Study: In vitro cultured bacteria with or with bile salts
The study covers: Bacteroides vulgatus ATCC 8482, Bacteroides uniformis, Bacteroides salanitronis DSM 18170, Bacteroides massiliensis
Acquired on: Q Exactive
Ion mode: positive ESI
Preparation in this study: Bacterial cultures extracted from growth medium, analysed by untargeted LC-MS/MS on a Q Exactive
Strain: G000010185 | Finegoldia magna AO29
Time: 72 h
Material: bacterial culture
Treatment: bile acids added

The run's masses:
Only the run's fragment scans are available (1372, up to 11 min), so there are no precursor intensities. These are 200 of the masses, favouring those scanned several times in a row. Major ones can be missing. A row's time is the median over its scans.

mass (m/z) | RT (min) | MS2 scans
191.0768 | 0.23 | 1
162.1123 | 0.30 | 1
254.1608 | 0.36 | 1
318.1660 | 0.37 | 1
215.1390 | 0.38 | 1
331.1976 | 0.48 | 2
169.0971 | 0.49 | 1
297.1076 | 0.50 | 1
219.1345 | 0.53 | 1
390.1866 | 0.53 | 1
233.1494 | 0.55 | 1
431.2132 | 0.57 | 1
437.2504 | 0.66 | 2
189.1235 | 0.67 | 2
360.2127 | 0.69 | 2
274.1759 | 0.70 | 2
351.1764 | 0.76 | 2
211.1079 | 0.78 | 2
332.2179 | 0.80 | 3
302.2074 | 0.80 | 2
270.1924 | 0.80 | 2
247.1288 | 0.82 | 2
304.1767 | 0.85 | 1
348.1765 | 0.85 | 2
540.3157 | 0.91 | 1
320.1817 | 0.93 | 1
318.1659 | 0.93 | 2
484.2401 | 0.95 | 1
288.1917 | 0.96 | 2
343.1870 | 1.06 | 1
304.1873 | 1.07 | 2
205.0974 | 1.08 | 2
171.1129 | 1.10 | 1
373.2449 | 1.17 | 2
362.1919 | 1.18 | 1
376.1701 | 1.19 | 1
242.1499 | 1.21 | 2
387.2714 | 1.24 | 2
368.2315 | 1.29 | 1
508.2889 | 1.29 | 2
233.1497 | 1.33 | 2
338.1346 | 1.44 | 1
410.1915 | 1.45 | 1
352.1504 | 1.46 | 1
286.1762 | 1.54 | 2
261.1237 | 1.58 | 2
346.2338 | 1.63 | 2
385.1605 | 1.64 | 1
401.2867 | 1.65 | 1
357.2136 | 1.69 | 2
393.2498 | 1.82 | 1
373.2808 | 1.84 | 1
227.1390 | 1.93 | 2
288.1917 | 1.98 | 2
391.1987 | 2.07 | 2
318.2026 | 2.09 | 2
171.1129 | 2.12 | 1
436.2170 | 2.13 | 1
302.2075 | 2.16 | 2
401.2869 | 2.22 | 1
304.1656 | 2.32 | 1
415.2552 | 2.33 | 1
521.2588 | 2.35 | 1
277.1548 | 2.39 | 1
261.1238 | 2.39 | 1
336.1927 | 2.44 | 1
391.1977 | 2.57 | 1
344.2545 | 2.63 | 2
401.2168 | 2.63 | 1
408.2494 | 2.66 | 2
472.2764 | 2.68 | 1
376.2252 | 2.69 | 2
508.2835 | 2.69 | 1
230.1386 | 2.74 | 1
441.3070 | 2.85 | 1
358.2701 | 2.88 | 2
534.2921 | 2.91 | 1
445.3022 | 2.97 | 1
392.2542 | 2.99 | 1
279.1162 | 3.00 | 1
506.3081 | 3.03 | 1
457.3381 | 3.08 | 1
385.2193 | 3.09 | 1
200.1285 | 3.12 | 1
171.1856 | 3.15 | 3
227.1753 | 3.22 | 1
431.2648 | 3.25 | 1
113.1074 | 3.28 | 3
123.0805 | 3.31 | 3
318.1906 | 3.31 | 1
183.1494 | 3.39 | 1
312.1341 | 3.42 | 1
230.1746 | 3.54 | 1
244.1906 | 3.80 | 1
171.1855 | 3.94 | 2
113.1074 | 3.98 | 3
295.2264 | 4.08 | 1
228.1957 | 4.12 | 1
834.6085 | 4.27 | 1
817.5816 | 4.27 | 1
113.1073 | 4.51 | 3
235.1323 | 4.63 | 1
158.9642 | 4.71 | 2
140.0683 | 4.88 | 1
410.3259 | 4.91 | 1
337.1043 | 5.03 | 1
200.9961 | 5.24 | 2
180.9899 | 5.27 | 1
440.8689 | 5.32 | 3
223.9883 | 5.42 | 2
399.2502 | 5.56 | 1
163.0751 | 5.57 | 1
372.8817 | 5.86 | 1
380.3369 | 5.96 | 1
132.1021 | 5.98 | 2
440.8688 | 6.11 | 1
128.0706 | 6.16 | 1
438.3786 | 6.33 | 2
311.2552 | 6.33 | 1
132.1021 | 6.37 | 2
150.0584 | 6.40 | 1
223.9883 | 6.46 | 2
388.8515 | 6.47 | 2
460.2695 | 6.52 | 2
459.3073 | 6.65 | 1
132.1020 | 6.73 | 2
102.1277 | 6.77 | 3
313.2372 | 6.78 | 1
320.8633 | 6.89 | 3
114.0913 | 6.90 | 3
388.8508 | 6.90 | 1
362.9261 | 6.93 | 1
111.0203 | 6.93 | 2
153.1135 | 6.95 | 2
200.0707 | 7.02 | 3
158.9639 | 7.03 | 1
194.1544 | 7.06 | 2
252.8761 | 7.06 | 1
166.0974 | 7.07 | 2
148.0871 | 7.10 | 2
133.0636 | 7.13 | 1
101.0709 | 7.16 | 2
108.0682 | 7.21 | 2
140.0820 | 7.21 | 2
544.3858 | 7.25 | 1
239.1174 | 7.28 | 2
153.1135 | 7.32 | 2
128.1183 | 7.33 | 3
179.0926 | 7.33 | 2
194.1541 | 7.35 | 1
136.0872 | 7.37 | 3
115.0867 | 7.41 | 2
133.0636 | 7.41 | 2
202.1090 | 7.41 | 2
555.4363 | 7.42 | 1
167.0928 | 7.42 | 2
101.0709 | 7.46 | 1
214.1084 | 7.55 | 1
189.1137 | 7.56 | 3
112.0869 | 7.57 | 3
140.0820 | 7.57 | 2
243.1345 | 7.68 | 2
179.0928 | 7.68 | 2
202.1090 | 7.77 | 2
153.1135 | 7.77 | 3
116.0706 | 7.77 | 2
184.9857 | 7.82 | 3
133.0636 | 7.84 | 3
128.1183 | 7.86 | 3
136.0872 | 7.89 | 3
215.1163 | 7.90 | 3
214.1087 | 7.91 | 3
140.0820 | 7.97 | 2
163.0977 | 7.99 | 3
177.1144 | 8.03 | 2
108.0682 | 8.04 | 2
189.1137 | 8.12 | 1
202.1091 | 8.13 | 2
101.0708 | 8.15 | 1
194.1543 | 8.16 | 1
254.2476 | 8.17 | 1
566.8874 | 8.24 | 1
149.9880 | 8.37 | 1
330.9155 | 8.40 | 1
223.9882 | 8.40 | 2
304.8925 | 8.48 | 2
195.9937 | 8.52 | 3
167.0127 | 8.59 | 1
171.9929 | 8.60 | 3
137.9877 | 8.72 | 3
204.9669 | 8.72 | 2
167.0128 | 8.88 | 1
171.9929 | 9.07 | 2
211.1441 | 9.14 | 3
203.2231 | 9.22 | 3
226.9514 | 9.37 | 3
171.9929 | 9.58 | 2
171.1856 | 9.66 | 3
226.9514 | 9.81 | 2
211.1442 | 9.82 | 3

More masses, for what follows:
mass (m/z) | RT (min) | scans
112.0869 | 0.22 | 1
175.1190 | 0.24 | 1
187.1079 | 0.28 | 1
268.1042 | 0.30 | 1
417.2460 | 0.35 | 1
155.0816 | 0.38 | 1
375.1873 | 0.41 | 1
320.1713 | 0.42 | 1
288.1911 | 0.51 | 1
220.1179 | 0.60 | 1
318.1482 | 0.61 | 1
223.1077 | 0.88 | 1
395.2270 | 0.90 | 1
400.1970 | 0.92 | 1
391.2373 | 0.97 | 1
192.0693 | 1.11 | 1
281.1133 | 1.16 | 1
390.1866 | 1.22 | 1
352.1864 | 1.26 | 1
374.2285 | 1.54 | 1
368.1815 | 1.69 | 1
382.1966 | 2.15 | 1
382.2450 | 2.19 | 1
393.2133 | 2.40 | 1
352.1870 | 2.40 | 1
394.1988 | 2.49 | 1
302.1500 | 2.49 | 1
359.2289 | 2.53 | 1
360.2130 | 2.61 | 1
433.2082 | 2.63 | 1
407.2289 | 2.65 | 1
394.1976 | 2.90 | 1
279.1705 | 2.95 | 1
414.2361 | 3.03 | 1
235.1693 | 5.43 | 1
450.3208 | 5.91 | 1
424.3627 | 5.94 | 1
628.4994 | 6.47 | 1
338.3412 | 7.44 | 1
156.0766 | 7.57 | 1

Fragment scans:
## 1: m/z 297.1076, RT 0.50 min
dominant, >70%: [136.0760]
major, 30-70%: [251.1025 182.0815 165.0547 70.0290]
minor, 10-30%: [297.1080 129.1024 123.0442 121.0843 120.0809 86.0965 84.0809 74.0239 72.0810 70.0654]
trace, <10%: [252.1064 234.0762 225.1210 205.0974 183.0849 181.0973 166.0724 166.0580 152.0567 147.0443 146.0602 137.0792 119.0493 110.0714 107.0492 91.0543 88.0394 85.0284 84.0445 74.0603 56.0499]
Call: [M+H]+ of C13H16N2O6; best candidate, uncertain: NC(CC(=O)NC(Cc1ccc(O)cc1)C(=O)O)C(=O)O. Estimated probability 0.60.
Structure candidates for C13H16N2O6 [M+H]+, most likely first:
- NC(CC(=O)NC(Cc1ccc(O)cc1)C(=O)O)C(=O)O: 60%
- Aspartyltyrosine, NC(CC(=O)O)C(=O)NC(Cc1ccc(O)cc1)C(=O)O: 9%
- none of these: 31%
Annotated peaks:
- m/z 297.1080 C13H17N2O6+ precursor
- m/z 251.1025 C12H15N2O4+
- m/z 205.0974 C11H13N2O2+
- m/z 182.0815 C9H12NO3+
- m/z 165.0547 C9H9O3+
- m/z 147.0443 C9H7O2+
- m/z 136.0760 C8H10NO+
- m/z 129.1024 C6H13N2O+
- m/z 123.0442 C7H7O2+
- m/z 120.0809 C8H10N+
- m/z 119.0493 C8H7O+
- m/z 88.0394 C3H6NO2+
- m/z 86.0965 C5H12N+
- m/z 85.0284 C4H5O2+
- m/z 84.0809 C5H10N+
- m/z 84.0445 C4H6NO+
- m/z 74.0239 C2H4NO2+
- m/z 72.0810 C4H10N+
- m/z 70.0654 C4H8N+
- m/z 70.0290 C3H4NO+

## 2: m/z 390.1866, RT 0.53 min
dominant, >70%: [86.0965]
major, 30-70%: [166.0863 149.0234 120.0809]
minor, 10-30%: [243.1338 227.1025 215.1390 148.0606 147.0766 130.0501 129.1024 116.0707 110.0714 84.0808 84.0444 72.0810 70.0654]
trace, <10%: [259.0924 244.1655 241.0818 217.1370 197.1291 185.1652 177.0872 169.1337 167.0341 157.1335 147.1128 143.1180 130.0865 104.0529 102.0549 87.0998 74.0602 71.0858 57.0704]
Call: [M+H]+ of C16H27N3O8; a weak lead is Leu-Glu-Glu, CC(C)CC(N)C(=O)NC(CCC(=O)O)C(=O)NC(CCC(=O)O)C(=O)O or something close to it. Estimated probability 0.51.
Structure candidates for C16H27N3O8 [M+H]+, most likely first:
- Leu-Glu-Glu, CC(C)CC(N)C(=O)NC(CCC(=O)O)C(=O)NC(CCC(=O)O)C(=O)O: 12%
- none of these: 88%
Annotated peaks:
- m/z 259.0924 C10H15N2O6+
- m/z 243.1338 C11H19N2O4+
- m/z 241.0818 C10H13N2O5+
- m/z 227.1025 C10H15N2O4+
- m/z 215.1390 C10H19N2O3+
- m/z 169.1337 C9H17N2O+
- m/z 166.0863 C9H12NO2+
- m/z 149.0234 C8H5O3+
- m/z 148.0606 C5H10NO4+
- m/z 147.0766 C5H11N2O3+
- m/z 143.1180 C7H15N2O+
- m/z 130.0501 C5H8NO3+
- m/z 129.1024 C6H13N2O+
- m/z 120.0809 C8H10N+
- m/z 116.0707 C5H10NO2+
- m/z 110.0714 C5H8N3+
- m/z 102.0549 C4H8NO2+
- m/z 86.0965 C5H12N+
- m/z 84.0808 C5H10N+
- m/z 84.0444 C4H6NO+
- m/z 72.0810 C4H10N+
- m/z 71.0858 C5H11+
- m/z 70.0654 C4H8N+

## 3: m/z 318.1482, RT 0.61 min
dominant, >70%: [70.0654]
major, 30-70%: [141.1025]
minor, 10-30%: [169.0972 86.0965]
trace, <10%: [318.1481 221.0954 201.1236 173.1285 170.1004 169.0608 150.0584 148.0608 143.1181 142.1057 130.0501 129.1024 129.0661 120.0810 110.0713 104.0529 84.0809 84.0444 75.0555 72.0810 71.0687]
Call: [M+H]+ of C13H23N3O4S; a weak lead is Pro-Ala-Met, CSCCC(NC(=O)C(C)NC(=O)C1CCCN1)C(=O)O or something close to it. Estimated probability 0.54. Likely class: Carboxylic acids and derivatives.
Annotated peaks:
- m/z 318.1481 C13H24N3O4S+ precursor
- m/z 221.0954 C8H17N2O3S+
- m/z 201.1236 C9H17N2O3+
- m/z 169.0972 C8H13N2O2+
- m/z 150.0584 C5H12NO2S+
- m/z 143.1181 C7H15N2O+
- m/z 141.1025 C7H13N2O+
- m/z 129.1024 C6H13N2O+
- m/z 86.0965 C5H12N+
- m/z 84.0809 C5H10N+
- m/z 72.0810 C4H10N+
- m/z 70.0654 C4H8N+

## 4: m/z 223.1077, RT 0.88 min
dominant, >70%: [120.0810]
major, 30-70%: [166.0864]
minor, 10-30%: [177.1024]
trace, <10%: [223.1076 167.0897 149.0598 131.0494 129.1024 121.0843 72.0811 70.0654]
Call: [M+H]+ of Glycyl-L-phenylalanine (C11H14N2O3); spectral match. C(=O)(CN)NC(Cc1ccccc1)C(=O)O.
Annotated peaks:
- m/z 223.1076 C11H15N2O3+ precursor
- m/z 177.1024 C10H13N2O+
- m/z 166.0864 C9H12NO2+ (piece *NC(Cc1ccccc1)C(=O)O)
- m/z 149.0598 C9H9O2+ (piece *C(Cc1ccccc1)C(=O)O)
- m/z 131.0494 C9H7O+
- m/z 120.0810 C8H10N+ phenylalanine immonium

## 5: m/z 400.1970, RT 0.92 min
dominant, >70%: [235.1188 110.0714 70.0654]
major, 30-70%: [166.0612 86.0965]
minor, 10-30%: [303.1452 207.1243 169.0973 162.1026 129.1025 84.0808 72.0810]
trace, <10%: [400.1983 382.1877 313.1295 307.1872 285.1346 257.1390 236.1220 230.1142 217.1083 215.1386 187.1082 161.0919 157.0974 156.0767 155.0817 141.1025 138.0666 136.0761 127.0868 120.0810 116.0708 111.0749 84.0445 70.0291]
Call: [M+H]+ of C20H25N5O4; probably O=C(O)C(Cc1ccccc1)NC(=O)C(Cc1cnc[nH]1)NC(=O)C1CCCN1 or a near isomer. Estimated probability 0.75. Likely class: Polypeptides.
Annotated peaks:
- m/z 400.1983 C20H26N5O4+ precursor
- m/z 313.1295 C16H17N4O3+
- m/z 303.1452 C15H19N4O3+
- m/z 285.1346 C15H17N4O2+
- m/z 235.1188 C11H15N4O2+
- m/z 207.1243 C10H15N4O+
- m/z 187.1082 C8H15N2O3+
- m/z 169.0973 C8H13N2O2+
- m/z 166.0612 C7H8N3O2+
- m/z 162.1026 C9H12N3+
- m/z 156.0767 C6H10N3O2+
- m/z 155.0817 C7H11N2O2+
- m/z 141.1025 C7H13N2O+
- m/z 138.0666 C6H8N3O+
- m/z 129.1025 C6H13N2O+
- m/z 127.0868 C6H11N2O+
- m/z 120.0810 C8H10N+
- m/z 116.0708 C5H10NO2+
- m/z 110.0714 C5H8N3+
- m/z 86.0965 C5H12N+
- m/z 84.0808 C5H10N+
- m/z 84.0445 C4H6NO+
- m/z 72.0810 C4H10N+
- m/z 70.0654 C4H8N+

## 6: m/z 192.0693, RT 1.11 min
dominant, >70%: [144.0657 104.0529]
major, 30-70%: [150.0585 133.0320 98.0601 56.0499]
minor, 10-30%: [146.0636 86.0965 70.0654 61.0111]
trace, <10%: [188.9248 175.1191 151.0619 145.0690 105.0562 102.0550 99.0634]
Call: Level 2: N-acetyl-dl-methionine | C7H13NO3S | [M+H]+ | CSCCC(NC(C)=O)C(=O)O The isomer CCCC(=O)NC(CS)C(=O)O fits about as well.
Annotated peaks:
- m/z 150.0585 C5H12NO2S+
- m/z 146.0636 C6H12NOS+
- m/z 144.0657 C6H10NO3+
- m/z 133.0320 C5H9O2S+
- m/z 104.0529 C4H10NS+
- m/z 102.0550 C4H8NO2+
- m/z 98.0601 C5H8NO+
- m/z 61.0111 C2H5S+
- m/z 56.0499 C3H6N+

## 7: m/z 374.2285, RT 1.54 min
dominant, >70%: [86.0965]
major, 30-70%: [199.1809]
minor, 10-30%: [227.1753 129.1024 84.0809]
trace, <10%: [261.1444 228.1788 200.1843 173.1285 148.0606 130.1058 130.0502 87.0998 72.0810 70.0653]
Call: [M+H]+ of C17H31N3O6; a weak lead is Ile-Ile-Glu, CCC(C)C(N)C(=O)NC(C(=O)NC(CCC(=O)O)C(=O)O)C(C)CC or something close to it. Estimated probability 0.51.
Structure candidates for C17H31N3O6 [M+H]+, most likely first:
- Ile-Ile-Glu, CCC(C)C(N)C(=O)NC(C(=O)NC(CCC(=O)O)C(=O)O)C(C)CC: 17%
- Leu-Leu-Glu, CC(C)CC(N)C(=O)NC(CC(C)C)C(=O)NC(CCC(=O)O)C(=O)O: 10%
- Ile-Leu-Glu, CCC(C)C(N)C(=O)NC(CC(C)C)C(=O)NC(CCC(=O)O)C(=O)O: 7%
- Leu-Ile-Glu, CCC(C)C(NC(=O)C(N)CC(C)C)C(=O)NC(CCC(=O)O)C(=O)O: 5%
- none of these: 61%
Annotated peaks:
- m/z 261.1444 C11H21N2O5+
- m/z 227.1753 C12H23N2O2+
- m/z 199.1809 C11H23N2O+
- m/z 148.0606 C5H10NO4+
- m/z 129.1024 C6H13N2O+
- m/z 86.0965 C5H12N+
- m/z 84.0809 C5H10N+
- m/z 72.0810 C4H10N+

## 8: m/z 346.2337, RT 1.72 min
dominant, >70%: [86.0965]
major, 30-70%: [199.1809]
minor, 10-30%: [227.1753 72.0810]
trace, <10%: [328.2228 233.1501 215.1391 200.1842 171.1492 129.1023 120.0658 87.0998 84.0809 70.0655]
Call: [M+H]+ of C16H31N3O5; a weak lead is Leu-Leu-Thr, CC(C)CC(N)C(=O)NC(CC(C)C)C(=O)NC(C(=O)O)C(C)O or something close to it. Estimated probability 0.51. Likely class: Polypeptides.
Annotated peaks:
- m/z 227.1753 C12H23N2O2+
- m/z 199.1809 C11H23N2O+
- m/z 171.1492 C9H19N2O+
- m/z 86.0965 C5H12N+
- m/z 72.0810 C4H10N+
- m/z 70.0655 C4H8N+

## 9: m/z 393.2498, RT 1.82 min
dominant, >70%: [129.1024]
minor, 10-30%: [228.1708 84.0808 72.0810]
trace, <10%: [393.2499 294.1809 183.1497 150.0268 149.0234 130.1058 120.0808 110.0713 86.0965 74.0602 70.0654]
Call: [M+H]+ of C20H32N4O4; a weak lead is Val-Lys-Phe, CC(C)C(N)C(=O)NC(CCCCN)C(=O)NC(Cc1ccccc1)C(=O)O or something close to it. Estimated probability 0.61. Likely class: Polypeptides.
Annotated peaks:
- m/z 393.2499 C20H33N4O4+ precursor
- m/z 294.1809 C15H24N3O3+
- m/z 228.1708 C11H22N3O2+
- m/z 149.0234 C8H5O3+
- m/z 129.1024 C6H13N2O+
- m/z 86.0965 C5H12N+
- m/z 84.0808 C5H10N+
- m/z 72.0810 C4H10N+
- m/z 70.0654 C4H8N+

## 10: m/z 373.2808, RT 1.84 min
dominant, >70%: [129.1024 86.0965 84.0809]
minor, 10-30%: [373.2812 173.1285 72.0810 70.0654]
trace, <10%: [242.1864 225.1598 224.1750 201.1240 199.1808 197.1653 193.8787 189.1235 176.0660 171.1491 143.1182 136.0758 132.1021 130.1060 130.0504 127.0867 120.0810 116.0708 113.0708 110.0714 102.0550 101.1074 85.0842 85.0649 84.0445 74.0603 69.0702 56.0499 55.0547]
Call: [M+H]+ of C18H36N4O4; a weak lead is Lys-Ile-Leu, CCC(C)C(NC(=O)C(N)CCCCN)C(=O)NC(CC(C)C)C(=O)O or something close to it. Estimated probability 0.52.
Annotated peaks:
- m/z 373.2812 C18H37N4O4+ precursor
- m/z 242.1864 C12H24N3O2+
- m/z 199.1808 C11H23N2O+
- m/z 197.1653 C11H21N2O+
- m/z 189.1235 C8H17N2O3+
- m/z 173.1285 C8H17N2O2+
- m/z 143.1182 C7H15N2O+
- m/z 129.1024 C6H13N2O+
- m/z 101.1074 C5H13N2+
- m/z 86.0965 C5H12N+
- m/z 84.0809 C5H10N+
- m/z 84.0445 C4H6NO+
- m/z 72.0810 C4H10N+
- m/z 70.0654 C4H8N+

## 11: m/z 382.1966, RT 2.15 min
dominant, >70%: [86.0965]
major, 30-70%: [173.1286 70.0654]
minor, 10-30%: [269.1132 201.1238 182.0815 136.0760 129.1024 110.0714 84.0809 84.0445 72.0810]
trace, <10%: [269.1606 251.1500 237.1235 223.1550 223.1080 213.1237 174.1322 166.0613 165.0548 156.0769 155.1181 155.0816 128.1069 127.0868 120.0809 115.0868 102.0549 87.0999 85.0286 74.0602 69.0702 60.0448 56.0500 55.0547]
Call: [M+H]+ of C18H27N3O6; a weak lead is Ile-Ser-Tyr, CCC(C)C(N)C(=O)NC(CO)C(=O)NC(Cc1ccc(O)cc1)C(=O)O or something close to it. Estimated probability 0.52.
Structure candidates for C18H27N3O6 [M+H]+, most likely first:
- Ile-Ser-Tyr, CCC(C)C(N)C(=O)NC(CO)C(=O)NC(Cc1ccc(O)cc1)C(=O)O: 14%
- Leu-Ser-Tyr, CC(C)CC(N)C(=O)NC(CO)C(=O)NC(Cc1ccc(O)cc1)C(=O)O: 4%
- none of these: 82%
Annotated peaks:
- m/z 269.1132 C12H17N2O5+
- m/z 251.1500 C11H23O6+
- m/z 223.1550 C10H23O5+
- m/z 223.1080 C11H15N2O3+
- m/z 201.1238 C9H17N2O3+
- m/z 182.0815 C9H12NO3+
- m/z 173.1286 C8H17N2O2+
- m/z 166.0613 C7H8N3O2+
- m/z 165.0548 C9H9O3+
- m/z 155.0816 C7H11N2O2+
- m/z 136.0760 C8H10NO+
- m/z 129.1024 C6H13N2O+
- m/z 127.0868 C6H11N2O+
- m/z 120.0809 C8H10N+
- m/z 110.0714 C5H8N3+
- m/z 102.0549 C4H8NO2+
- m/z 86.0965 C5H12N+
- m/z 84.0809 C5H10N+
- m/z 84.0445 C4H6NO+
- m/z 74.0602 C3H8NO+
- m/z 72.0810 C4H10N+
- m/z 70.0654 C4H8N+
- m/z 69.0702 C5H9+
- m/z 60.0448 C2H6NO+

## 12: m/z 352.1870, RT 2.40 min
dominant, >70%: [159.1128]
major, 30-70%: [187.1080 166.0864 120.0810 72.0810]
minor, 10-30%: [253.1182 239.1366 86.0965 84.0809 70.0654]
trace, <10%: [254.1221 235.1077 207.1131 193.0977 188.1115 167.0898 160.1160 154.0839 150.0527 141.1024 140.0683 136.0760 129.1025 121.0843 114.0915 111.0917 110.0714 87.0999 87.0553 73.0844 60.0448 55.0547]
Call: [M+H]+ of C17H25N3O5; a weak lead is Val-Ser-Phe, CC(C)C(N)C(=O)NC(CO)C(=O)NC(Cc1ccccc1)C(=O)O or something close to it. Estimated probability 0.70. Likely class: Polypeptides.
Annotated peaks:
- m/z 253.1182 C12H17N2O4+
- m/z 207.1131 C11H15N2O2+
- m/z 193.0977 C10H13N2O2+
- m/z 187.1080 C8H15N2O3+
- m/z 166.0864 C9H12NO2+
- m/z 159.1128 C7H15N2O2+
- m/z 136.0760 C8H10NO+
- m/z 129.1025 C6H13N2O+
- m/z 120.0810 C8H10N+
- m/z 114.0915 C6H12NO+
- m/z 87.0553 C3H7N2O+
- m/z 86.0965 C5H12N+
- m/z 84.0809 C5H10N+
- m/z 72.0810 C4H10N+
- m/z 70.0654 C4H8N+
- m/z 60.0448 C2H6NO+

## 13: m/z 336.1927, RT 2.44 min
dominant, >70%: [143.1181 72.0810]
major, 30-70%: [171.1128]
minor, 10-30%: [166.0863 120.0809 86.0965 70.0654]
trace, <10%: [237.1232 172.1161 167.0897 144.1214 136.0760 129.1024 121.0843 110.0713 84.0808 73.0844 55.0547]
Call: [M+H]+ of C17H25N3O4; a weak lead is Ala-Val-Phe, CC(N)C(=O)NC(C(=O)NC(Cc1ccccc1)C(=O)O)C(C)C or something close to it. Estimated probability 0.53.
Structure candidates for C17H25N3O4 [M+H]+, most likely first:
- Ala-Val-Phe, CC(N)C(=O)NC(C(=O)NC(Cc1ccccc1)C(=O)O)C(C)C: 25%
- Val-Ala-Phe, CC(NC(=O)C(N)C(C)C)C(=O)NC(Cc1ccccc1)C(=O)O: 7%
- none of these: 68%
Annotated peaks:
- m/z 237.1232 C12H17N2O3+
- m/z 171.1128 C8H15N2O2+
- m/z 166.0863 C9H12NO2+
- m/z 143.1181 C7H15N2O+
- m/z 136.0760 C8H10NO+
- m/z 129.1024 C6H13N2O+
- m/z 120.0809 C8H10N+
- m/z 86.0965 C5H12N+
- m/z 84.0808 C5H10N+
- m/z 72.0810 C4H10N+
- m/z 70.0654 C4H8N+

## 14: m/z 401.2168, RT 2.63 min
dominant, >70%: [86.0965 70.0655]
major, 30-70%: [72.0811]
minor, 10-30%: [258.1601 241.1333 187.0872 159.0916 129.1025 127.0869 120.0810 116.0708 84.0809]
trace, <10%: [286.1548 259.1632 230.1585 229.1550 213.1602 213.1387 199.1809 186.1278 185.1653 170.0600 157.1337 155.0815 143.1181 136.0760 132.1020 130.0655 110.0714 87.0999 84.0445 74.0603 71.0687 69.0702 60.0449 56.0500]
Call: [M+H]+ of C21H28N4O4; a weak lead is CC(C)C(N)C(=O)NC(Cc1c[nH]c2ccccc12)C(=O)N1CCCC1C(=O)O or something close to it. Estimated probability 0.51.
Structure candidates for C21H28N4O4 [M+H]+, most likely first:
- CC(C)C(N)C(=O)NC(Cc1c[nH]c2ccccc12)C(=O)N1CCCC1C(=O)O: 14%
- none of these: 86%
Annotated peaks:
- m/z 286.1548 C16H20N3O2+
- m/z 258.1601 C15H20N3O+
- m/z 241.1333 C15H17N2O+
- m/z 213.1602 C11H21N2O2+
- m/z 213.1387 C14H17N2+
- m/z 199.1809 C11H23N2O+
- m/z 187.0872 C11H11N2O+
- m/z 186.1278 C13H16N+
- m/z 185.1653 C10H21N2O+
- m/z 170.0600 C11H8NO+
- m/z 159.0916 C10H11N2+
- m/z 157.1337 C8H17N2O+
- m/z 155.0815 C7H11N2O2+
- m/z 143.1181 C7H15N2O+
- m/z 136.0760 C8H10NO+
- m/z 132.1020 C6H14NO2+
- m/z 130.0655 C9H8N+
- m/z 129.1025 C6H13N2O+
- m/z 127.0869 C6H11N2O+
- m/z 120.0810 C8H10N+
- m/z 116.0708 C5H10NO2+
- m/z 110.0714 C5H8N3+
- m/z 86.0965 C5H12N+
- m/z 84.0809 C5H10N+
- m/z 72.0811 C4H10N+
- m/z 70.0655 C4H8N+

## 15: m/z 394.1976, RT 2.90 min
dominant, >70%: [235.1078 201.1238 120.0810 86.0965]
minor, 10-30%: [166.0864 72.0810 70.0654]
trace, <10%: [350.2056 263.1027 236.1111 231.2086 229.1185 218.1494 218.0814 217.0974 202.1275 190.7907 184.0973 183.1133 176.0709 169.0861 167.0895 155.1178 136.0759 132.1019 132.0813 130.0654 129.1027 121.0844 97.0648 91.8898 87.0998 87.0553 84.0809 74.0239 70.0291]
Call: [M+H]+ of C19H27N3O6; a weak lead is Leu-Phe-Asp, CC(C)CC(N)C(=O)NC(Cc1ccccc1)C(=O)NC(CC(=O)O)C(=O)O or something close to it. Estimated probability 0.51.
Annotated peaks:
- m/z 263.1027 C13H15N2O4+
- m/z 235.1078 C12H15N2O3+
- m/z 229.1185 C10H17N2O4+
- m/z 218.0814 C12H12NO3+
- m/z 217.0974 C12H13N2O2+
- m/z 201.1238 C9H17N2O3+
- m/z 184.0973 C9H14NO3+
- m/z 183.1133 C9H15N2O2+
- m/z 166.0864 C9H12NO2+
- m/z 155.1178 C8H15N2O+
- m/z 136.0759 C8H10NO+
- m/z 130.0654 C9H8N+
- m/z 120.0810 C8H10N+
- m/z 86.0965 C5H12N+
- m/z 84.0809 C5H10N+
- m/z 72.0810 C4H10N+
- m/z 70.0654 C4H8N+

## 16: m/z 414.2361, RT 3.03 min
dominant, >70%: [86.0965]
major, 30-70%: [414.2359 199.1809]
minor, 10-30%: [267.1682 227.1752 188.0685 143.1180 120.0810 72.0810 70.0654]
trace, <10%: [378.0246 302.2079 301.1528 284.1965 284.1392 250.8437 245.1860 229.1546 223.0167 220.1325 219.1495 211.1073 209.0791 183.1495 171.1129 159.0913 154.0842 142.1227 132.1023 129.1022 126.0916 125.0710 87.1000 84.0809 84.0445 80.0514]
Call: [M+Na]+ of C21H33N3O4; a weak lead is Leu-Phe-Ile, CCC(C)C(NC(=O)C(Cc1ccccc1)NC(=O)C(N)CC(C)C)C(=O)O or something close to it. Another ion of the same compound would help confirm this. Estimated probability 0.52.
Annotated peaks:
- m/z 414.2359 C21H33N3NaO4+ precursor
- m/z 301.1528 C15H22N2NaO3+
- m/z 284.1965 C14H26N3O3+
- m/z 267.1682 C12H24N2NaO3+
- m/z 245.1860 C12H25N2O3+
- m/z 227.1752 C12H23N2O2+
- m/z 209.0791 C9H14NaO4+
- m/z 199.1809 C11H23N2O+
- m/z 188.0685 C9H11NNaO2+
- m/z 171.1129 C8H15N2O2+
- m/z 154.0842 C6H13NNaO2+
- m/z 143.1180 C7H15N2O+
- m/z 132.1023 C6H14NO2+
- m/z 120.0810 C8H10N+
- m/z 86.0965 C5H12N+
- m/z 72.0810 C4H10N+
- m/z 70.0654 C4H8N+

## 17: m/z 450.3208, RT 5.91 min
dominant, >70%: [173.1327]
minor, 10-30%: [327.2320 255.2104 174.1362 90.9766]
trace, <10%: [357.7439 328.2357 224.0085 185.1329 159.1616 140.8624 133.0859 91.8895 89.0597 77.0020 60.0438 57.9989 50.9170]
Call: Likely CC(C)c1ccc2c(c1)CCC1C(C)(C(=O)OCCOCCOCCO)CCCC21C (C26H40O5, [M+NH4]+). Estimated probability 0.72.
Structure candidates for C26H40O5 [M+NH4]+, most likely first:
- CC(C)c1ccc2c(c1)CCC1C(C)(C(=O)OCCOCCOCCO)CCCC21C: 72%
- none of these: 28%
Annotated peaks:
- m/z 255.2104 C19H27+ (piece *C1(C)CCCC2(C)c3ccc(C(C)C)cc3CCC12)
- m/z 185.1329 C14H17+
- m/z 173.1327 C13H17+

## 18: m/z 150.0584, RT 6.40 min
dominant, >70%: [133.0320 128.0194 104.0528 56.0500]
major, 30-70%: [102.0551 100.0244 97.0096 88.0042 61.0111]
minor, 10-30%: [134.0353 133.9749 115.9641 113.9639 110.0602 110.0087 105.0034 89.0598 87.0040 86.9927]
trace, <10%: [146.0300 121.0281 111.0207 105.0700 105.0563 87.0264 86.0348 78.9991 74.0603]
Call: Likely Methionine, CSCCC(N)C(=O)O (C5H11NO2S, [M+H]+).

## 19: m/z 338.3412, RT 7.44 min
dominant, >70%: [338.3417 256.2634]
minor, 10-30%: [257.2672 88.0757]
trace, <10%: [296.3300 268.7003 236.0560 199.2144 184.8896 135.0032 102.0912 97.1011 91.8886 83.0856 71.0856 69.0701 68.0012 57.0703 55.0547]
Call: [M+H]+ of C22H43NO; probably N-cyclohexylhexadecanamide, CCCCCCCCCCCCCCCC(=O)NC1CCCCC1 or a near isomer. Estimated probability 0.73. Likely class: Fatty Acyls.
Annotated peaks:
- m/z 338.3417 C22H44NO+ precursor
- m/z 256.2634 C16H34NO+
- m/z 88.0757 C4H10NO+
- m/z 83.0856 C6H11+

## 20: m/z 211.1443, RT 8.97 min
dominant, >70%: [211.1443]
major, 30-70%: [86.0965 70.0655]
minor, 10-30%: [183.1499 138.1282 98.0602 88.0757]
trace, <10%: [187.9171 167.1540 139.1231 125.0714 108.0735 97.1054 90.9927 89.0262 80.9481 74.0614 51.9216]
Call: Formula C11H18N2O2, ion [M+H]+. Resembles Cyclo(proline-leucine) (CC(C)CC1N=C(O)C2CCCN2C1=O) but not peak for peak; possibly an isomer.
Annotated peaks:
- m/z 211.1443 C11H19N2O2+ precursor
- m/z 183.1499 C10H19N2O+
- m/z 167.1540 C10H19N2+
- m/z 138.1282 C9H16N+
- m/z 98.0602 C5H8NO+
- m/z 86.0965 C5H12N+
- m/z 70.0655 C4H8N+

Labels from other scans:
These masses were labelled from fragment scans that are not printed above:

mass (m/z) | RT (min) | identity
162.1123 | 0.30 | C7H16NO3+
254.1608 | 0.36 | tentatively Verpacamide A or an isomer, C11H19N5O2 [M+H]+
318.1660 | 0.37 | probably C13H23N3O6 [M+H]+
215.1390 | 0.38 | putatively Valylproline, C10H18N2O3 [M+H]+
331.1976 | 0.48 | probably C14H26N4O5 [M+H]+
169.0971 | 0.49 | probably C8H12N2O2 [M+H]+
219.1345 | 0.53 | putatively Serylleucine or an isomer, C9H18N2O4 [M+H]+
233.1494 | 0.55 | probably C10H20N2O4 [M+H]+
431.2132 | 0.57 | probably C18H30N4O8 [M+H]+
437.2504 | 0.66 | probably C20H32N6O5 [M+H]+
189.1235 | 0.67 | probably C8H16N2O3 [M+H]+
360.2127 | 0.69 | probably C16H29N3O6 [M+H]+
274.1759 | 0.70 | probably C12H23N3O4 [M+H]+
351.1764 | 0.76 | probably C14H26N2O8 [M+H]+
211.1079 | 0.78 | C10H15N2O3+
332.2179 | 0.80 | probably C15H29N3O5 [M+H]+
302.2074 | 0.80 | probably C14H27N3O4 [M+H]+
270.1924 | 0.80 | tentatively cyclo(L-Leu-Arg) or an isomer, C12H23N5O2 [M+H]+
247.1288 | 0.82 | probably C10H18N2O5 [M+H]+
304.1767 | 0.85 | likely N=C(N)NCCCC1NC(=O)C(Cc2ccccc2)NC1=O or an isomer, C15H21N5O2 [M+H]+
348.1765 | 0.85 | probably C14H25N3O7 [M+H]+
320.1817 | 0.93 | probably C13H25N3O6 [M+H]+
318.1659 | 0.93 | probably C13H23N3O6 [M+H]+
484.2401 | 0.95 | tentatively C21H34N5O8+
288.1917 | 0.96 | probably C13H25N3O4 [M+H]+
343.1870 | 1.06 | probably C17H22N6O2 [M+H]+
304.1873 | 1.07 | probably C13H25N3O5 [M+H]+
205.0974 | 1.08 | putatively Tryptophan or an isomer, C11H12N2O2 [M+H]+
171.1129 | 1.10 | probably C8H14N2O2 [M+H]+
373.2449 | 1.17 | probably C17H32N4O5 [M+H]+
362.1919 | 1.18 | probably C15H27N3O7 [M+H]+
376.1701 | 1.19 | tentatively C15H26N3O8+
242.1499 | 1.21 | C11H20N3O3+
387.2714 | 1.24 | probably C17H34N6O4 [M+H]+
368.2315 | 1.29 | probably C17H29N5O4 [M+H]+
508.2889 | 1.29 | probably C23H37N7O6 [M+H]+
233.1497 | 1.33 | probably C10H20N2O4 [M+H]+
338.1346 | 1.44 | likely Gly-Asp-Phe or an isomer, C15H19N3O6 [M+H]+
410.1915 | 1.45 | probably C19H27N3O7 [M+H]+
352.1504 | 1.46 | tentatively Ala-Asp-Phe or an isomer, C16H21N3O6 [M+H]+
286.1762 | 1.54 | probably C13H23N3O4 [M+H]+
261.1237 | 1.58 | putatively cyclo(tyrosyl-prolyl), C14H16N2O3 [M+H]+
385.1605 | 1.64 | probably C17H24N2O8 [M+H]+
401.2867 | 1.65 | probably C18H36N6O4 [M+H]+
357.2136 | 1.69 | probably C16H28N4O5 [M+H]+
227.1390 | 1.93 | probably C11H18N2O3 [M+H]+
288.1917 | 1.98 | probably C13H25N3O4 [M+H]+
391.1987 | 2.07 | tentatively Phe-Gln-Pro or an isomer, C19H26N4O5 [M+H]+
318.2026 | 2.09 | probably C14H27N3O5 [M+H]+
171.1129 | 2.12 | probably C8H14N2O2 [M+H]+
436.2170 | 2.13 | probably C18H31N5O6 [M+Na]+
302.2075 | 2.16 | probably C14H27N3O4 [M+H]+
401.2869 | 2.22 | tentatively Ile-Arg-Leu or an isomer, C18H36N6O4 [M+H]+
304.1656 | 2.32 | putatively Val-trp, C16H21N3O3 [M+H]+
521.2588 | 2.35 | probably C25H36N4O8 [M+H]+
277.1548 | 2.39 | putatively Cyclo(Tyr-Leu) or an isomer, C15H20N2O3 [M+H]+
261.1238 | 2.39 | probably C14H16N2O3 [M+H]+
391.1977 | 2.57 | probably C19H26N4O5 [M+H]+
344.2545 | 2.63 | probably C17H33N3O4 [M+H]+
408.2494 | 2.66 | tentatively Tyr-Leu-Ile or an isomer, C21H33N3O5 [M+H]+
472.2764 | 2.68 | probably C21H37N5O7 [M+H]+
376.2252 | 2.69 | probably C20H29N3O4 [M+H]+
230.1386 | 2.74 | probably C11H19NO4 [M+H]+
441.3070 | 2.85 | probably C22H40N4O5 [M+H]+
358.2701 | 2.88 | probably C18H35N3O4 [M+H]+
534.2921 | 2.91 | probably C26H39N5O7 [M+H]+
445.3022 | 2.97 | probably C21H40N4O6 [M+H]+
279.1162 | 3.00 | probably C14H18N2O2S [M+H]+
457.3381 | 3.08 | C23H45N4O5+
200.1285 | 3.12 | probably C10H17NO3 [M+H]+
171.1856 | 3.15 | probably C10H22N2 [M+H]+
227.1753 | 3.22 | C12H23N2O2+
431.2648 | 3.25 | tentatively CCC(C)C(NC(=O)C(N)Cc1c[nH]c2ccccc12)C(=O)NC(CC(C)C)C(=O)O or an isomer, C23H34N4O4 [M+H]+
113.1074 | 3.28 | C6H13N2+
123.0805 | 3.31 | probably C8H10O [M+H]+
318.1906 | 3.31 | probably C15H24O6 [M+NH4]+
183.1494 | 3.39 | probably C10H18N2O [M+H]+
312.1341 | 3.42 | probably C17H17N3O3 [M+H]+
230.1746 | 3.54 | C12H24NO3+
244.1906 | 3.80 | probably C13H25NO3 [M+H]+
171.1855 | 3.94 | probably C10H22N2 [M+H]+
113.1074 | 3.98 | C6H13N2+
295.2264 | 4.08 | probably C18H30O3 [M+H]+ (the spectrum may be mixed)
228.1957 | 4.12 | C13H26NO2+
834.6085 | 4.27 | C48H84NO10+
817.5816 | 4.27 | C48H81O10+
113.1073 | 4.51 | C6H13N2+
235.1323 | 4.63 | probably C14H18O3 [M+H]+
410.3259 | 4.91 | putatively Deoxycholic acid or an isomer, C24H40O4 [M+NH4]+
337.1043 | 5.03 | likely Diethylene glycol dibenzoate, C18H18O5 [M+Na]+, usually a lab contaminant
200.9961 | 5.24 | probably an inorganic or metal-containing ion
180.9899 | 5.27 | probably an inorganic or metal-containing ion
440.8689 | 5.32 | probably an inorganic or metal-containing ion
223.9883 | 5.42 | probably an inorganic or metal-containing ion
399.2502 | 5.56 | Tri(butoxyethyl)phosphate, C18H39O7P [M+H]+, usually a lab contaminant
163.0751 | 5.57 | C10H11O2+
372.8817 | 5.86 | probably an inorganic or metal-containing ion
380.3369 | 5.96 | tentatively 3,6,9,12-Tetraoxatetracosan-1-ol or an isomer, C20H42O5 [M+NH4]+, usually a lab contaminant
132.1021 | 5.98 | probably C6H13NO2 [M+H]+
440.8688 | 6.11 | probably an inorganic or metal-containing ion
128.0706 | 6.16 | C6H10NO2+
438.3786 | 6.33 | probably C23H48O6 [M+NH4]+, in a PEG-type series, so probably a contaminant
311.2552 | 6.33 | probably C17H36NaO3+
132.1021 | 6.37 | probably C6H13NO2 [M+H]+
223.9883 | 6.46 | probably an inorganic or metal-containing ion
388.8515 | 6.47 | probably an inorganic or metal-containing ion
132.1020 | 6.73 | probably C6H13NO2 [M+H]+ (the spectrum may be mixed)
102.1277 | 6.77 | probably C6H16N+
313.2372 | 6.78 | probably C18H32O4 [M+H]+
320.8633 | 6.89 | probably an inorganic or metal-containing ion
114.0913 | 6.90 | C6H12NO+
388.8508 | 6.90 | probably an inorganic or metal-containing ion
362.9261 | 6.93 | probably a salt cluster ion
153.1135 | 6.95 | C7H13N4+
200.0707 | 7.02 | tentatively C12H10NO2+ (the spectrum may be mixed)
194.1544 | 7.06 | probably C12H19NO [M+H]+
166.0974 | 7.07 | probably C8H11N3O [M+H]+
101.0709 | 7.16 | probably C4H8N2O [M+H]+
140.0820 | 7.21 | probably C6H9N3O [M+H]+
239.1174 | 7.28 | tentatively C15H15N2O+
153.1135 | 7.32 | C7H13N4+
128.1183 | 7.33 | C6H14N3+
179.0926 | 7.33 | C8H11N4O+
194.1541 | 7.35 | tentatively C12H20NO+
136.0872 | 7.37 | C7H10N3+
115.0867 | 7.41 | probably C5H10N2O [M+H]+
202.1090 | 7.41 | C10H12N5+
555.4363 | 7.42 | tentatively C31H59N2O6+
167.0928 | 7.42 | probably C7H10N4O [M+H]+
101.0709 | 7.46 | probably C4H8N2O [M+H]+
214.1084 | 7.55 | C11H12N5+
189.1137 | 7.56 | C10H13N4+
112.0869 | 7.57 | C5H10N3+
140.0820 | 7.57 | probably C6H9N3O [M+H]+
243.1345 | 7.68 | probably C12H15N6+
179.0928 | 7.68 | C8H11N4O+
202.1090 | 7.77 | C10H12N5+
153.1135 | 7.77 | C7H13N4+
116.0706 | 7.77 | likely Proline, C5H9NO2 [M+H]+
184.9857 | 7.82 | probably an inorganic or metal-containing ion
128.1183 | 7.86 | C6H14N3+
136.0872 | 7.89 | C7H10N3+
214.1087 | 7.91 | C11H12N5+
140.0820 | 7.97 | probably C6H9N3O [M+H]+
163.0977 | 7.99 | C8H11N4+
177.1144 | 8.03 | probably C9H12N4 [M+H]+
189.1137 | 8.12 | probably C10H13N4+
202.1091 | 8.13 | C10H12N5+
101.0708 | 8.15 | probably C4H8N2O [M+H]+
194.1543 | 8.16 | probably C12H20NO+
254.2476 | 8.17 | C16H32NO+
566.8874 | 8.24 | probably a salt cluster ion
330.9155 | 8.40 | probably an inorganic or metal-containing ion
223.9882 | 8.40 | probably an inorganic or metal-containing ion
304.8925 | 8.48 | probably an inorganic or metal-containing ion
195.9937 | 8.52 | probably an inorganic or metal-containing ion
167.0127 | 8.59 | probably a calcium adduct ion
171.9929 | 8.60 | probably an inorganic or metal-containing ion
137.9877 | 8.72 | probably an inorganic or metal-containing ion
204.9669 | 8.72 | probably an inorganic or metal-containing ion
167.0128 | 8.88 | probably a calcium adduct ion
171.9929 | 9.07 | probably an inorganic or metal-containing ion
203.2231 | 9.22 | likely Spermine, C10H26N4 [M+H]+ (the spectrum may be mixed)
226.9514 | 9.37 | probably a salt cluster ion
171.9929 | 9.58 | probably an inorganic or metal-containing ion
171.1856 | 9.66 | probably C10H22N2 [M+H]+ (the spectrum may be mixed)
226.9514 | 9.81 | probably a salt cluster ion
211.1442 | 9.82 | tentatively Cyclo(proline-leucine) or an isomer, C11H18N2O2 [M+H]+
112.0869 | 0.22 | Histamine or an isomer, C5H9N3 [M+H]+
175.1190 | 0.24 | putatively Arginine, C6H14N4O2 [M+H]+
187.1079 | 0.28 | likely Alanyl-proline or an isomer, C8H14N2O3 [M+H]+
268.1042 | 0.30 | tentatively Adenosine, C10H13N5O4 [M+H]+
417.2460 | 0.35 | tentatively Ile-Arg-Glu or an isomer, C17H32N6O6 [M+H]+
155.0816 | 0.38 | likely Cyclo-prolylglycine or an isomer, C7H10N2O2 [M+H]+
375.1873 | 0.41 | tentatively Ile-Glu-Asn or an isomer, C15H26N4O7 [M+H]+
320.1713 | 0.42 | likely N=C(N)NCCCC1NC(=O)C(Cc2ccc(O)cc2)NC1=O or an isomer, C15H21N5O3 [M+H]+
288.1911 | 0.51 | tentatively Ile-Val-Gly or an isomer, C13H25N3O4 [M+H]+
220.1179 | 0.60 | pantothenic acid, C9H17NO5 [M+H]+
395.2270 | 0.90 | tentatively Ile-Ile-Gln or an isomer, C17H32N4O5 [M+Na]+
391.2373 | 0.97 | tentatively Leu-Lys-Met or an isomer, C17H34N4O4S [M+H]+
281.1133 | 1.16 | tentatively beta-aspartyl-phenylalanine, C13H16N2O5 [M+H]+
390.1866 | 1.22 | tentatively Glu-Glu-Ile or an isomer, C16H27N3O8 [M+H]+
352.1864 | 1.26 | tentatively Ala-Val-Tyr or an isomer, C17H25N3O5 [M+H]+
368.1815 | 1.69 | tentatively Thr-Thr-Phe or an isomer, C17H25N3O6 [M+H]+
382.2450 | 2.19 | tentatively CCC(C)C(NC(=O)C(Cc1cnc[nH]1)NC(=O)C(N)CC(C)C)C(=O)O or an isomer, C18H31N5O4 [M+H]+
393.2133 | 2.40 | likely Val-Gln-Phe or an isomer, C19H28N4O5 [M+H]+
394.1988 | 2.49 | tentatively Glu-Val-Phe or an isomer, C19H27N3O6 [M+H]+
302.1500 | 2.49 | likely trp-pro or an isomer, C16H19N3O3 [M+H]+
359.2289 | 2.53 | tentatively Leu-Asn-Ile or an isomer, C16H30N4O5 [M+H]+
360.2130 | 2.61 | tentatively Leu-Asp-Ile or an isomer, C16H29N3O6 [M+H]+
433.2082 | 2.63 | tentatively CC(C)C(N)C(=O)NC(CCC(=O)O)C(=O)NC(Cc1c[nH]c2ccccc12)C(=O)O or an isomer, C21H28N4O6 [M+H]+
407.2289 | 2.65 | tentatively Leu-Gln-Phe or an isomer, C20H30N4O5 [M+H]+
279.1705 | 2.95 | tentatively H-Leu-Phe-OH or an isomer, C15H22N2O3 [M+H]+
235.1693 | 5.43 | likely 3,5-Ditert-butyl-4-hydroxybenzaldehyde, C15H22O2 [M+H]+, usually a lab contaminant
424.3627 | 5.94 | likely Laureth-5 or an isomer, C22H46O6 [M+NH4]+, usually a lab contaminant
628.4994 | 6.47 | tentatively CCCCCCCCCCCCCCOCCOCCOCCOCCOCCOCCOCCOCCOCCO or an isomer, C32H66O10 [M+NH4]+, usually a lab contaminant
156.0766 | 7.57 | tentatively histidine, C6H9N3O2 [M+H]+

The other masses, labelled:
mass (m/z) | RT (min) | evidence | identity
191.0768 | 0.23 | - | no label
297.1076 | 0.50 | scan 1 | tentatively NC(CC(=O)NC(Cc1ccc(O)cc1)C(=O)O)C(=O)O, C13H16N2O6 [M+H]+
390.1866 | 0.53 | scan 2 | tentatively Leu-Glu-Glu or an isomer, C16H27N3O8 [M+H]+
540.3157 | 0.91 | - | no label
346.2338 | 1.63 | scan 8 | tentatively Leu-Leu-Thr or an isomer, C16H31N3O5 [M+H]+
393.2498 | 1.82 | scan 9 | tentatively Val-Lys-Phe or an isomer, C20H32N4O4 [M+H]+
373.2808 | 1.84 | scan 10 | tentatively Lys-Ile-Leu or an isomer, C18H36N4O4 [M+H]+
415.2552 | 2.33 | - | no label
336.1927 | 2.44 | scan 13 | tentatively Ala-Val-Phe or an isomer, C17H25N3O4 [M+H]+
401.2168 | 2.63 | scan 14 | tentatively CC(C)C(N)C(=O)NC(Cc1c[nH]c2ccccc12)C(=O)N1CCCC1C(=O)O or an isomer, C21H28N4O4 [M+H]+
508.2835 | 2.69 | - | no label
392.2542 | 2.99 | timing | probably [M+H]+ of the molecule that gives 414.2361 (tentatively Leu-Phe-Ile or an isomer)
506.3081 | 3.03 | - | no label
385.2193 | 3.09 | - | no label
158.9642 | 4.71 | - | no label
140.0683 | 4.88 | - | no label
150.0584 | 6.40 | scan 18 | likely Methionine, C5H11NO2S [M+H]+
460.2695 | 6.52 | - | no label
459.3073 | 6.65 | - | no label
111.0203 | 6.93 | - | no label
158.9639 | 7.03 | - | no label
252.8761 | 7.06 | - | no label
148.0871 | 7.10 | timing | probably [M+H-H2O]+ of the molecule that gives 166.0974 (C8H11N3O)
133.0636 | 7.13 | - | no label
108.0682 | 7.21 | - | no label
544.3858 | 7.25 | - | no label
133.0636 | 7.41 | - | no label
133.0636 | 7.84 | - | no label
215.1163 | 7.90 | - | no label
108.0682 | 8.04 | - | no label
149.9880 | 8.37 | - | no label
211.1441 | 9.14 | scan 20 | tentatively Cyclo(proline-leucine) or an isomer, C11H18N2O2 [M+H]+
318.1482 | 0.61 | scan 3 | tentatively Pro-Ala-Met or an isomer, C13H23N3O4S [M+H]+
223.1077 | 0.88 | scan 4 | putatively Glycyl-L-phenylalanine, C11H14N2O3 [M+H]+
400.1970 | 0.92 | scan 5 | likely O=C(O)C(Cc1ccccc1)NC(=O)C(Cc1cnc[nH]1)NC(=O)C1CCCN1 or an isomer, C20H25N5O4 [M+H]+
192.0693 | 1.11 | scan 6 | putatively N-acetyl-dl-methionine or an isomer, C7H13NO3S [M+H]+
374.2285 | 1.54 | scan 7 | tentatively Ile-Ile-Glu or an isomer, C17H31N3O6 [M+H]+
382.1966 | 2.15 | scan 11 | tentatively Ile-Ser-Tyr or an isomer, C18H27N3O6 [M+H]+
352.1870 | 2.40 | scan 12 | tentatively Val-Ser-Phe or an isomer, C17H25N3O5 [M+H]+
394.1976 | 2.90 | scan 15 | tentatively Leu-Phe-Asp or an isomer, C19H27N3O6 [M+H]+
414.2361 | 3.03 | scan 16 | tentatively Leu-Phe-Ile or an isomer, C21H33N3O4 [M+Na]+
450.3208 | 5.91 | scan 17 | likely CC(C)c1ccc2c(c1)CCC1C(C)(C(=O)OCCOCCOCCO)CCCC21C, C26H40O5 [M+NH4]+, usually a lab contaminant
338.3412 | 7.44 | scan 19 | likely N-cyclohexylhexadecanamide or an isomer, C22H43NO [M+H]+, usually a lab contaminant

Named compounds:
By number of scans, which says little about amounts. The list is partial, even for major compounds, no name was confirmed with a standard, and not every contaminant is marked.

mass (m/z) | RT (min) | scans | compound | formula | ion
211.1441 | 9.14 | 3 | tentatively Cyclo(proline-leucine) or an isomer | C11H18N2O2 | [M+H]+
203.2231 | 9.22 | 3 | likely Spermine (the spectrum may be mixed) | C10H26N4 | [M+H]+
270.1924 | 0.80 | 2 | tentatively cyclo(L-Leu-Arg) or an isomer | C12H23N5O2 | [M+H]+
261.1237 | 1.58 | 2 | putatively cyclo(tyrosyl-prolyl) | C14H16N2O3 | [M+H]+
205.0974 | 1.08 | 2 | putatively Tryptophan or an isomer | C11H12N2O2 | [M+H]+
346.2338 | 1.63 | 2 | tentatively Leu-Leu-Thr or an isomer | C16H31N3O5 | [M+H]+
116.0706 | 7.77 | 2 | likely Proline | C5H9NO2 | [M+H]+
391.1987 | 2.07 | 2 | tentatively Phe-Gln-Pro or an isomer | C19H26N4O5 | [M+H]+
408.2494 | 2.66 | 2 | tentatively Tyr-Leu-Ile or an isomer | C21H33N3O5 | [M+H]+
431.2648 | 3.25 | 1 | tentatively CCC(C)C(NC(=O)C(N)Cc1c[nH]c2ccccc12)C(=O)NC(CC(C)C)C(=O)O or an isomer | C23H34N4O4 | [M+H]+
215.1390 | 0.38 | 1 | putatively Valylproline | C10H18N2O3 | [M+H]+
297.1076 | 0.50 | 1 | tentatively NC(CC(=O)NC(Cc1ccc(O)cc1)C(=O)O)C(=O)O | C13H16N2O6 | [M+H]+
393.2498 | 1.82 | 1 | tentatively Val-Lys-Phe or an isomer | C20H32N4O4 | [M+H]+
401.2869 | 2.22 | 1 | tentatively Ile-Arg-Leu or an isomer | C18H36N6O4 | [M+H]+
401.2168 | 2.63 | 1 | tentatively CC(C)C(N)C(=O)NC(Cc1c[nH]c2ccccc12)C(=O)N1CCCC1C(=O)O or an isomer | C21H28N4O4 | [M+H]+
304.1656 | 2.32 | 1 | putatively Val-trp | C16H21N3O3 | [M+H]+
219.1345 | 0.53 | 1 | putatively Serylleucine or an isomer | C9H18N2O4 | [M+H]+
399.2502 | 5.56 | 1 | Tri(butoxyethyl)phosphate, usually a lab contaminant | C18H39O7P | [M+H]+
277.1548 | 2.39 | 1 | putatively Cyclo(Tyr-Leu) or an isomer | C15H20N2O3 | [M+H]+
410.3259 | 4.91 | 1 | putatively Deoxycholic acid or an isomer | C24H40O4 | [M+NH4]+
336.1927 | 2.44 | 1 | tentatively Ala-Val-Phe or an isomer | C17H25N3O4 | [M+H]+
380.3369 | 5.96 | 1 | tentatively 3,6,9,12-Tetraoxatetracosan-1-ol or an isomer, usually a lab contaminant | C20H42O5 | [M+NH4]+
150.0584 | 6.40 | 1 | likely Methionine | C5H11NO2S | [M+H]+
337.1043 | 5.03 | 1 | likely Diethylene glycol dibenzoate, usually a lab contaminant | C18H18O5 | [M+Na]+
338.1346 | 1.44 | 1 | likely Gly-Asp-Phe or an isomer | C15H19N3O6 | [M+H]+
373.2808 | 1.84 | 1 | tentatively Lys-Ile-Leu or an isomer | C18H36N4O4 | [M+H]+
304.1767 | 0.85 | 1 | likely N=C(N)NCCCC1NC(=O)C(Cc2ccccc2)NC1=O or an isomer | C15H21N5O2 | [M+H]+
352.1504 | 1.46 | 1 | tentatively Ala-Asp-Phe or an isomer | C16H21N3O6 | [M+H]+
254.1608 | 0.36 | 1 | tentatively Verpacamide A or an isomer | C11H19N5O2 | [M+H]+
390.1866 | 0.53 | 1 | tentatively Leu-Glu-Glu or an isomer | C16H27N3O8 | [M+H]+
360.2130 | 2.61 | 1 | tentatively Leu-Asp-Ile or an isomer | C16H29N3O6 | [M+H]+
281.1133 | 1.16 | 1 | tentatively beta-aspartyl-phenylalanine | C13H16N2O5 | [M+H]+
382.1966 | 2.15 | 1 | tentatively Ile-Ser-Tyr or an isomer | C18H27N3O6 | [M+H]+
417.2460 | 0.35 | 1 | tentatively Ile-Arg-Glu or an isomer | C17H32N6O6 | [M+H]+
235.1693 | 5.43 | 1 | likely 3,5-Ditert-butyl-4-hydroxybenzaldehyde, usually a lab contaminant | C15H22O2 | [M+H]+
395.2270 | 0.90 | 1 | tentatively Ile-Ile-Gln or an isomer | C17H32N4O5 | [M+Na]+
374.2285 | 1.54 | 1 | tentatively Ile-Ile-Glu or an isomer | C17H31N3O6 | [M+H]+
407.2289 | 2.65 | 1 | tentatively Leu-Gln-Phe or an isomer | C20H30N4O5 | [M+H]+
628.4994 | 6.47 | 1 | tentatively CCCCCCCCCCCCCCOCCOCCOCCOCCOCCOCCOCCOCCOCCO or an isomer, usually a lab contaminant | C32H66O10 | [M+NH4]+
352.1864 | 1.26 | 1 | tentatively Ala-Val-Tyr or an isomer | C17H25N3O5 | [M+H]+
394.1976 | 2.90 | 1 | tentatively Leu-Phe-Asp or an isomer | C19H27N3O6 | [M+H]+
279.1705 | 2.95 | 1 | tentatively H-Leu-Phe-OH or an isomer | C15H22N2O3 | [M+H]+
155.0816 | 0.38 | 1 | likely Cyclo-prolylglycine or an isomer | C7H10N2O2 | [M+H]+
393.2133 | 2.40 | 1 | likely Val-Gln-Phe or an isomer | C19H28N4O5 | [M+H]+
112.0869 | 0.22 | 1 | Histamine or an isomer | C5H9N3 | [M+H]+
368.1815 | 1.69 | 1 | tentatively Thr-Thr-Phe or an isomer | C17H25N3O6 | [M+H]+
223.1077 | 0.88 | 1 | putatively Glycyl-L-phenylalanine | C11H14N2O3 | [M+H]+
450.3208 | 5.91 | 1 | likely CC(C)c1ccc2c(c1)CCC1C(C)(C(=O)OCCOCCOCCO)CCCC21C, usually a lab contaminant | C26H40O5 | [M+NH4]+
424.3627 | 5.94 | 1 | likely Laureth-5 or an isomer, usually a lab contaminant | C22H46O6 | [M+NH4]+
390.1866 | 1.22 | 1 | tentatively Glu-Glu-Ile or an isomer | C16H27N3O8 | [M+H]+
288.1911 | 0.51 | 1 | tentatively Ile-Val-Gly or an isomer | C13H25N3O4 | [M+H]+
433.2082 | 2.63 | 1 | tentatively CC(C)C(N)C(=O)NC(CCC(=O)O)C(=O)NC(Cc1c[nH]c2ccccc12)C(=O)O or an isomer | C21H28N4O6 | [M+H]+
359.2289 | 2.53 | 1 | tentatively Leu-Asn-Ile or an isomer | C16H30N4O5 | [M+H]+
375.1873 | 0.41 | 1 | tentatively Ile-Glu-Asn or an isomer | C15H26N4O7 | [M+H]+
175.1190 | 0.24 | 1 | putatively Arginine | C6H14N4O2 | [M+H]+
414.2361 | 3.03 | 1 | tentatively Leu-Phe-Ile or an isomer | C21H33N3O4 | [M+Na]+
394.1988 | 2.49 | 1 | tentatively Glu-Val-Phe or an isomer | C19H27N3O6 | [M+H]+
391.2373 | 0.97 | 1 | tentatively Leu-Lys-Met or an isomer | C17H34N4O4S | [M+H]+
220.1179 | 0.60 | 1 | pantothenic acid | C9H17NO5 | [M+H]+
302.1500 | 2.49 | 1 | likely trp-pro or an isomer | C16H19N3O3 | [M+H]+
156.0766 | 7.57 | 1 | tentatively histidine | C6H9N3O2 | [M+H]+
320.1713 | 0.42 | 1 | likely N=C(N)NCCCC1NC(=O)C(Cc2ccc(O)cc2)NC1=O or an isomer | C15H21N5O3 | [M+H]+
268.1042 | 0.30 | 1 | tentatively Adenosine | C10H13N5O4 | [M+H]+
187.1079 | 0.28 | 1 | likely Alanyl-proline or an isomer | C8H14N2O3 | [M+H]+
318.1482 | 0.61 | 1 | tentatively Pro-Ala-Met or an isomer | C13H23N3O4S | [M+H]+
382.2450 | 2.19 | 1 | tentatively CCC(C)C(NC(=O)C(Cc1cnc[nH]1)NC(=O)C(N)CC(C)C)C(=O)O or an isomer | C18H31N5O4 | [M+H]+
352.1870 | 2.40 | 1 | tentatively Val-Ser-Phe or an isomer | C17H25N3O5 | [M+H]+
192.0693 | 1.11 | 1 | putatively N-acetyl-dl-methionine or an isomer | C7H13NO3S | [M+H]+
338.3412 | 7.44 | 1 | likely N-cyclohexylhexadecanamide or an isomer, usually a lab contaminant | C22H43NO | [M+H]+
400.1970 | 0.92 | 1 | likely O=C(O)C(Cc1ccccc1)NC(=O)C(Cc1cnc[nH]1)NC(=O)C1CCCN1 or an isomer | C20H25N5O4 | [M+H]+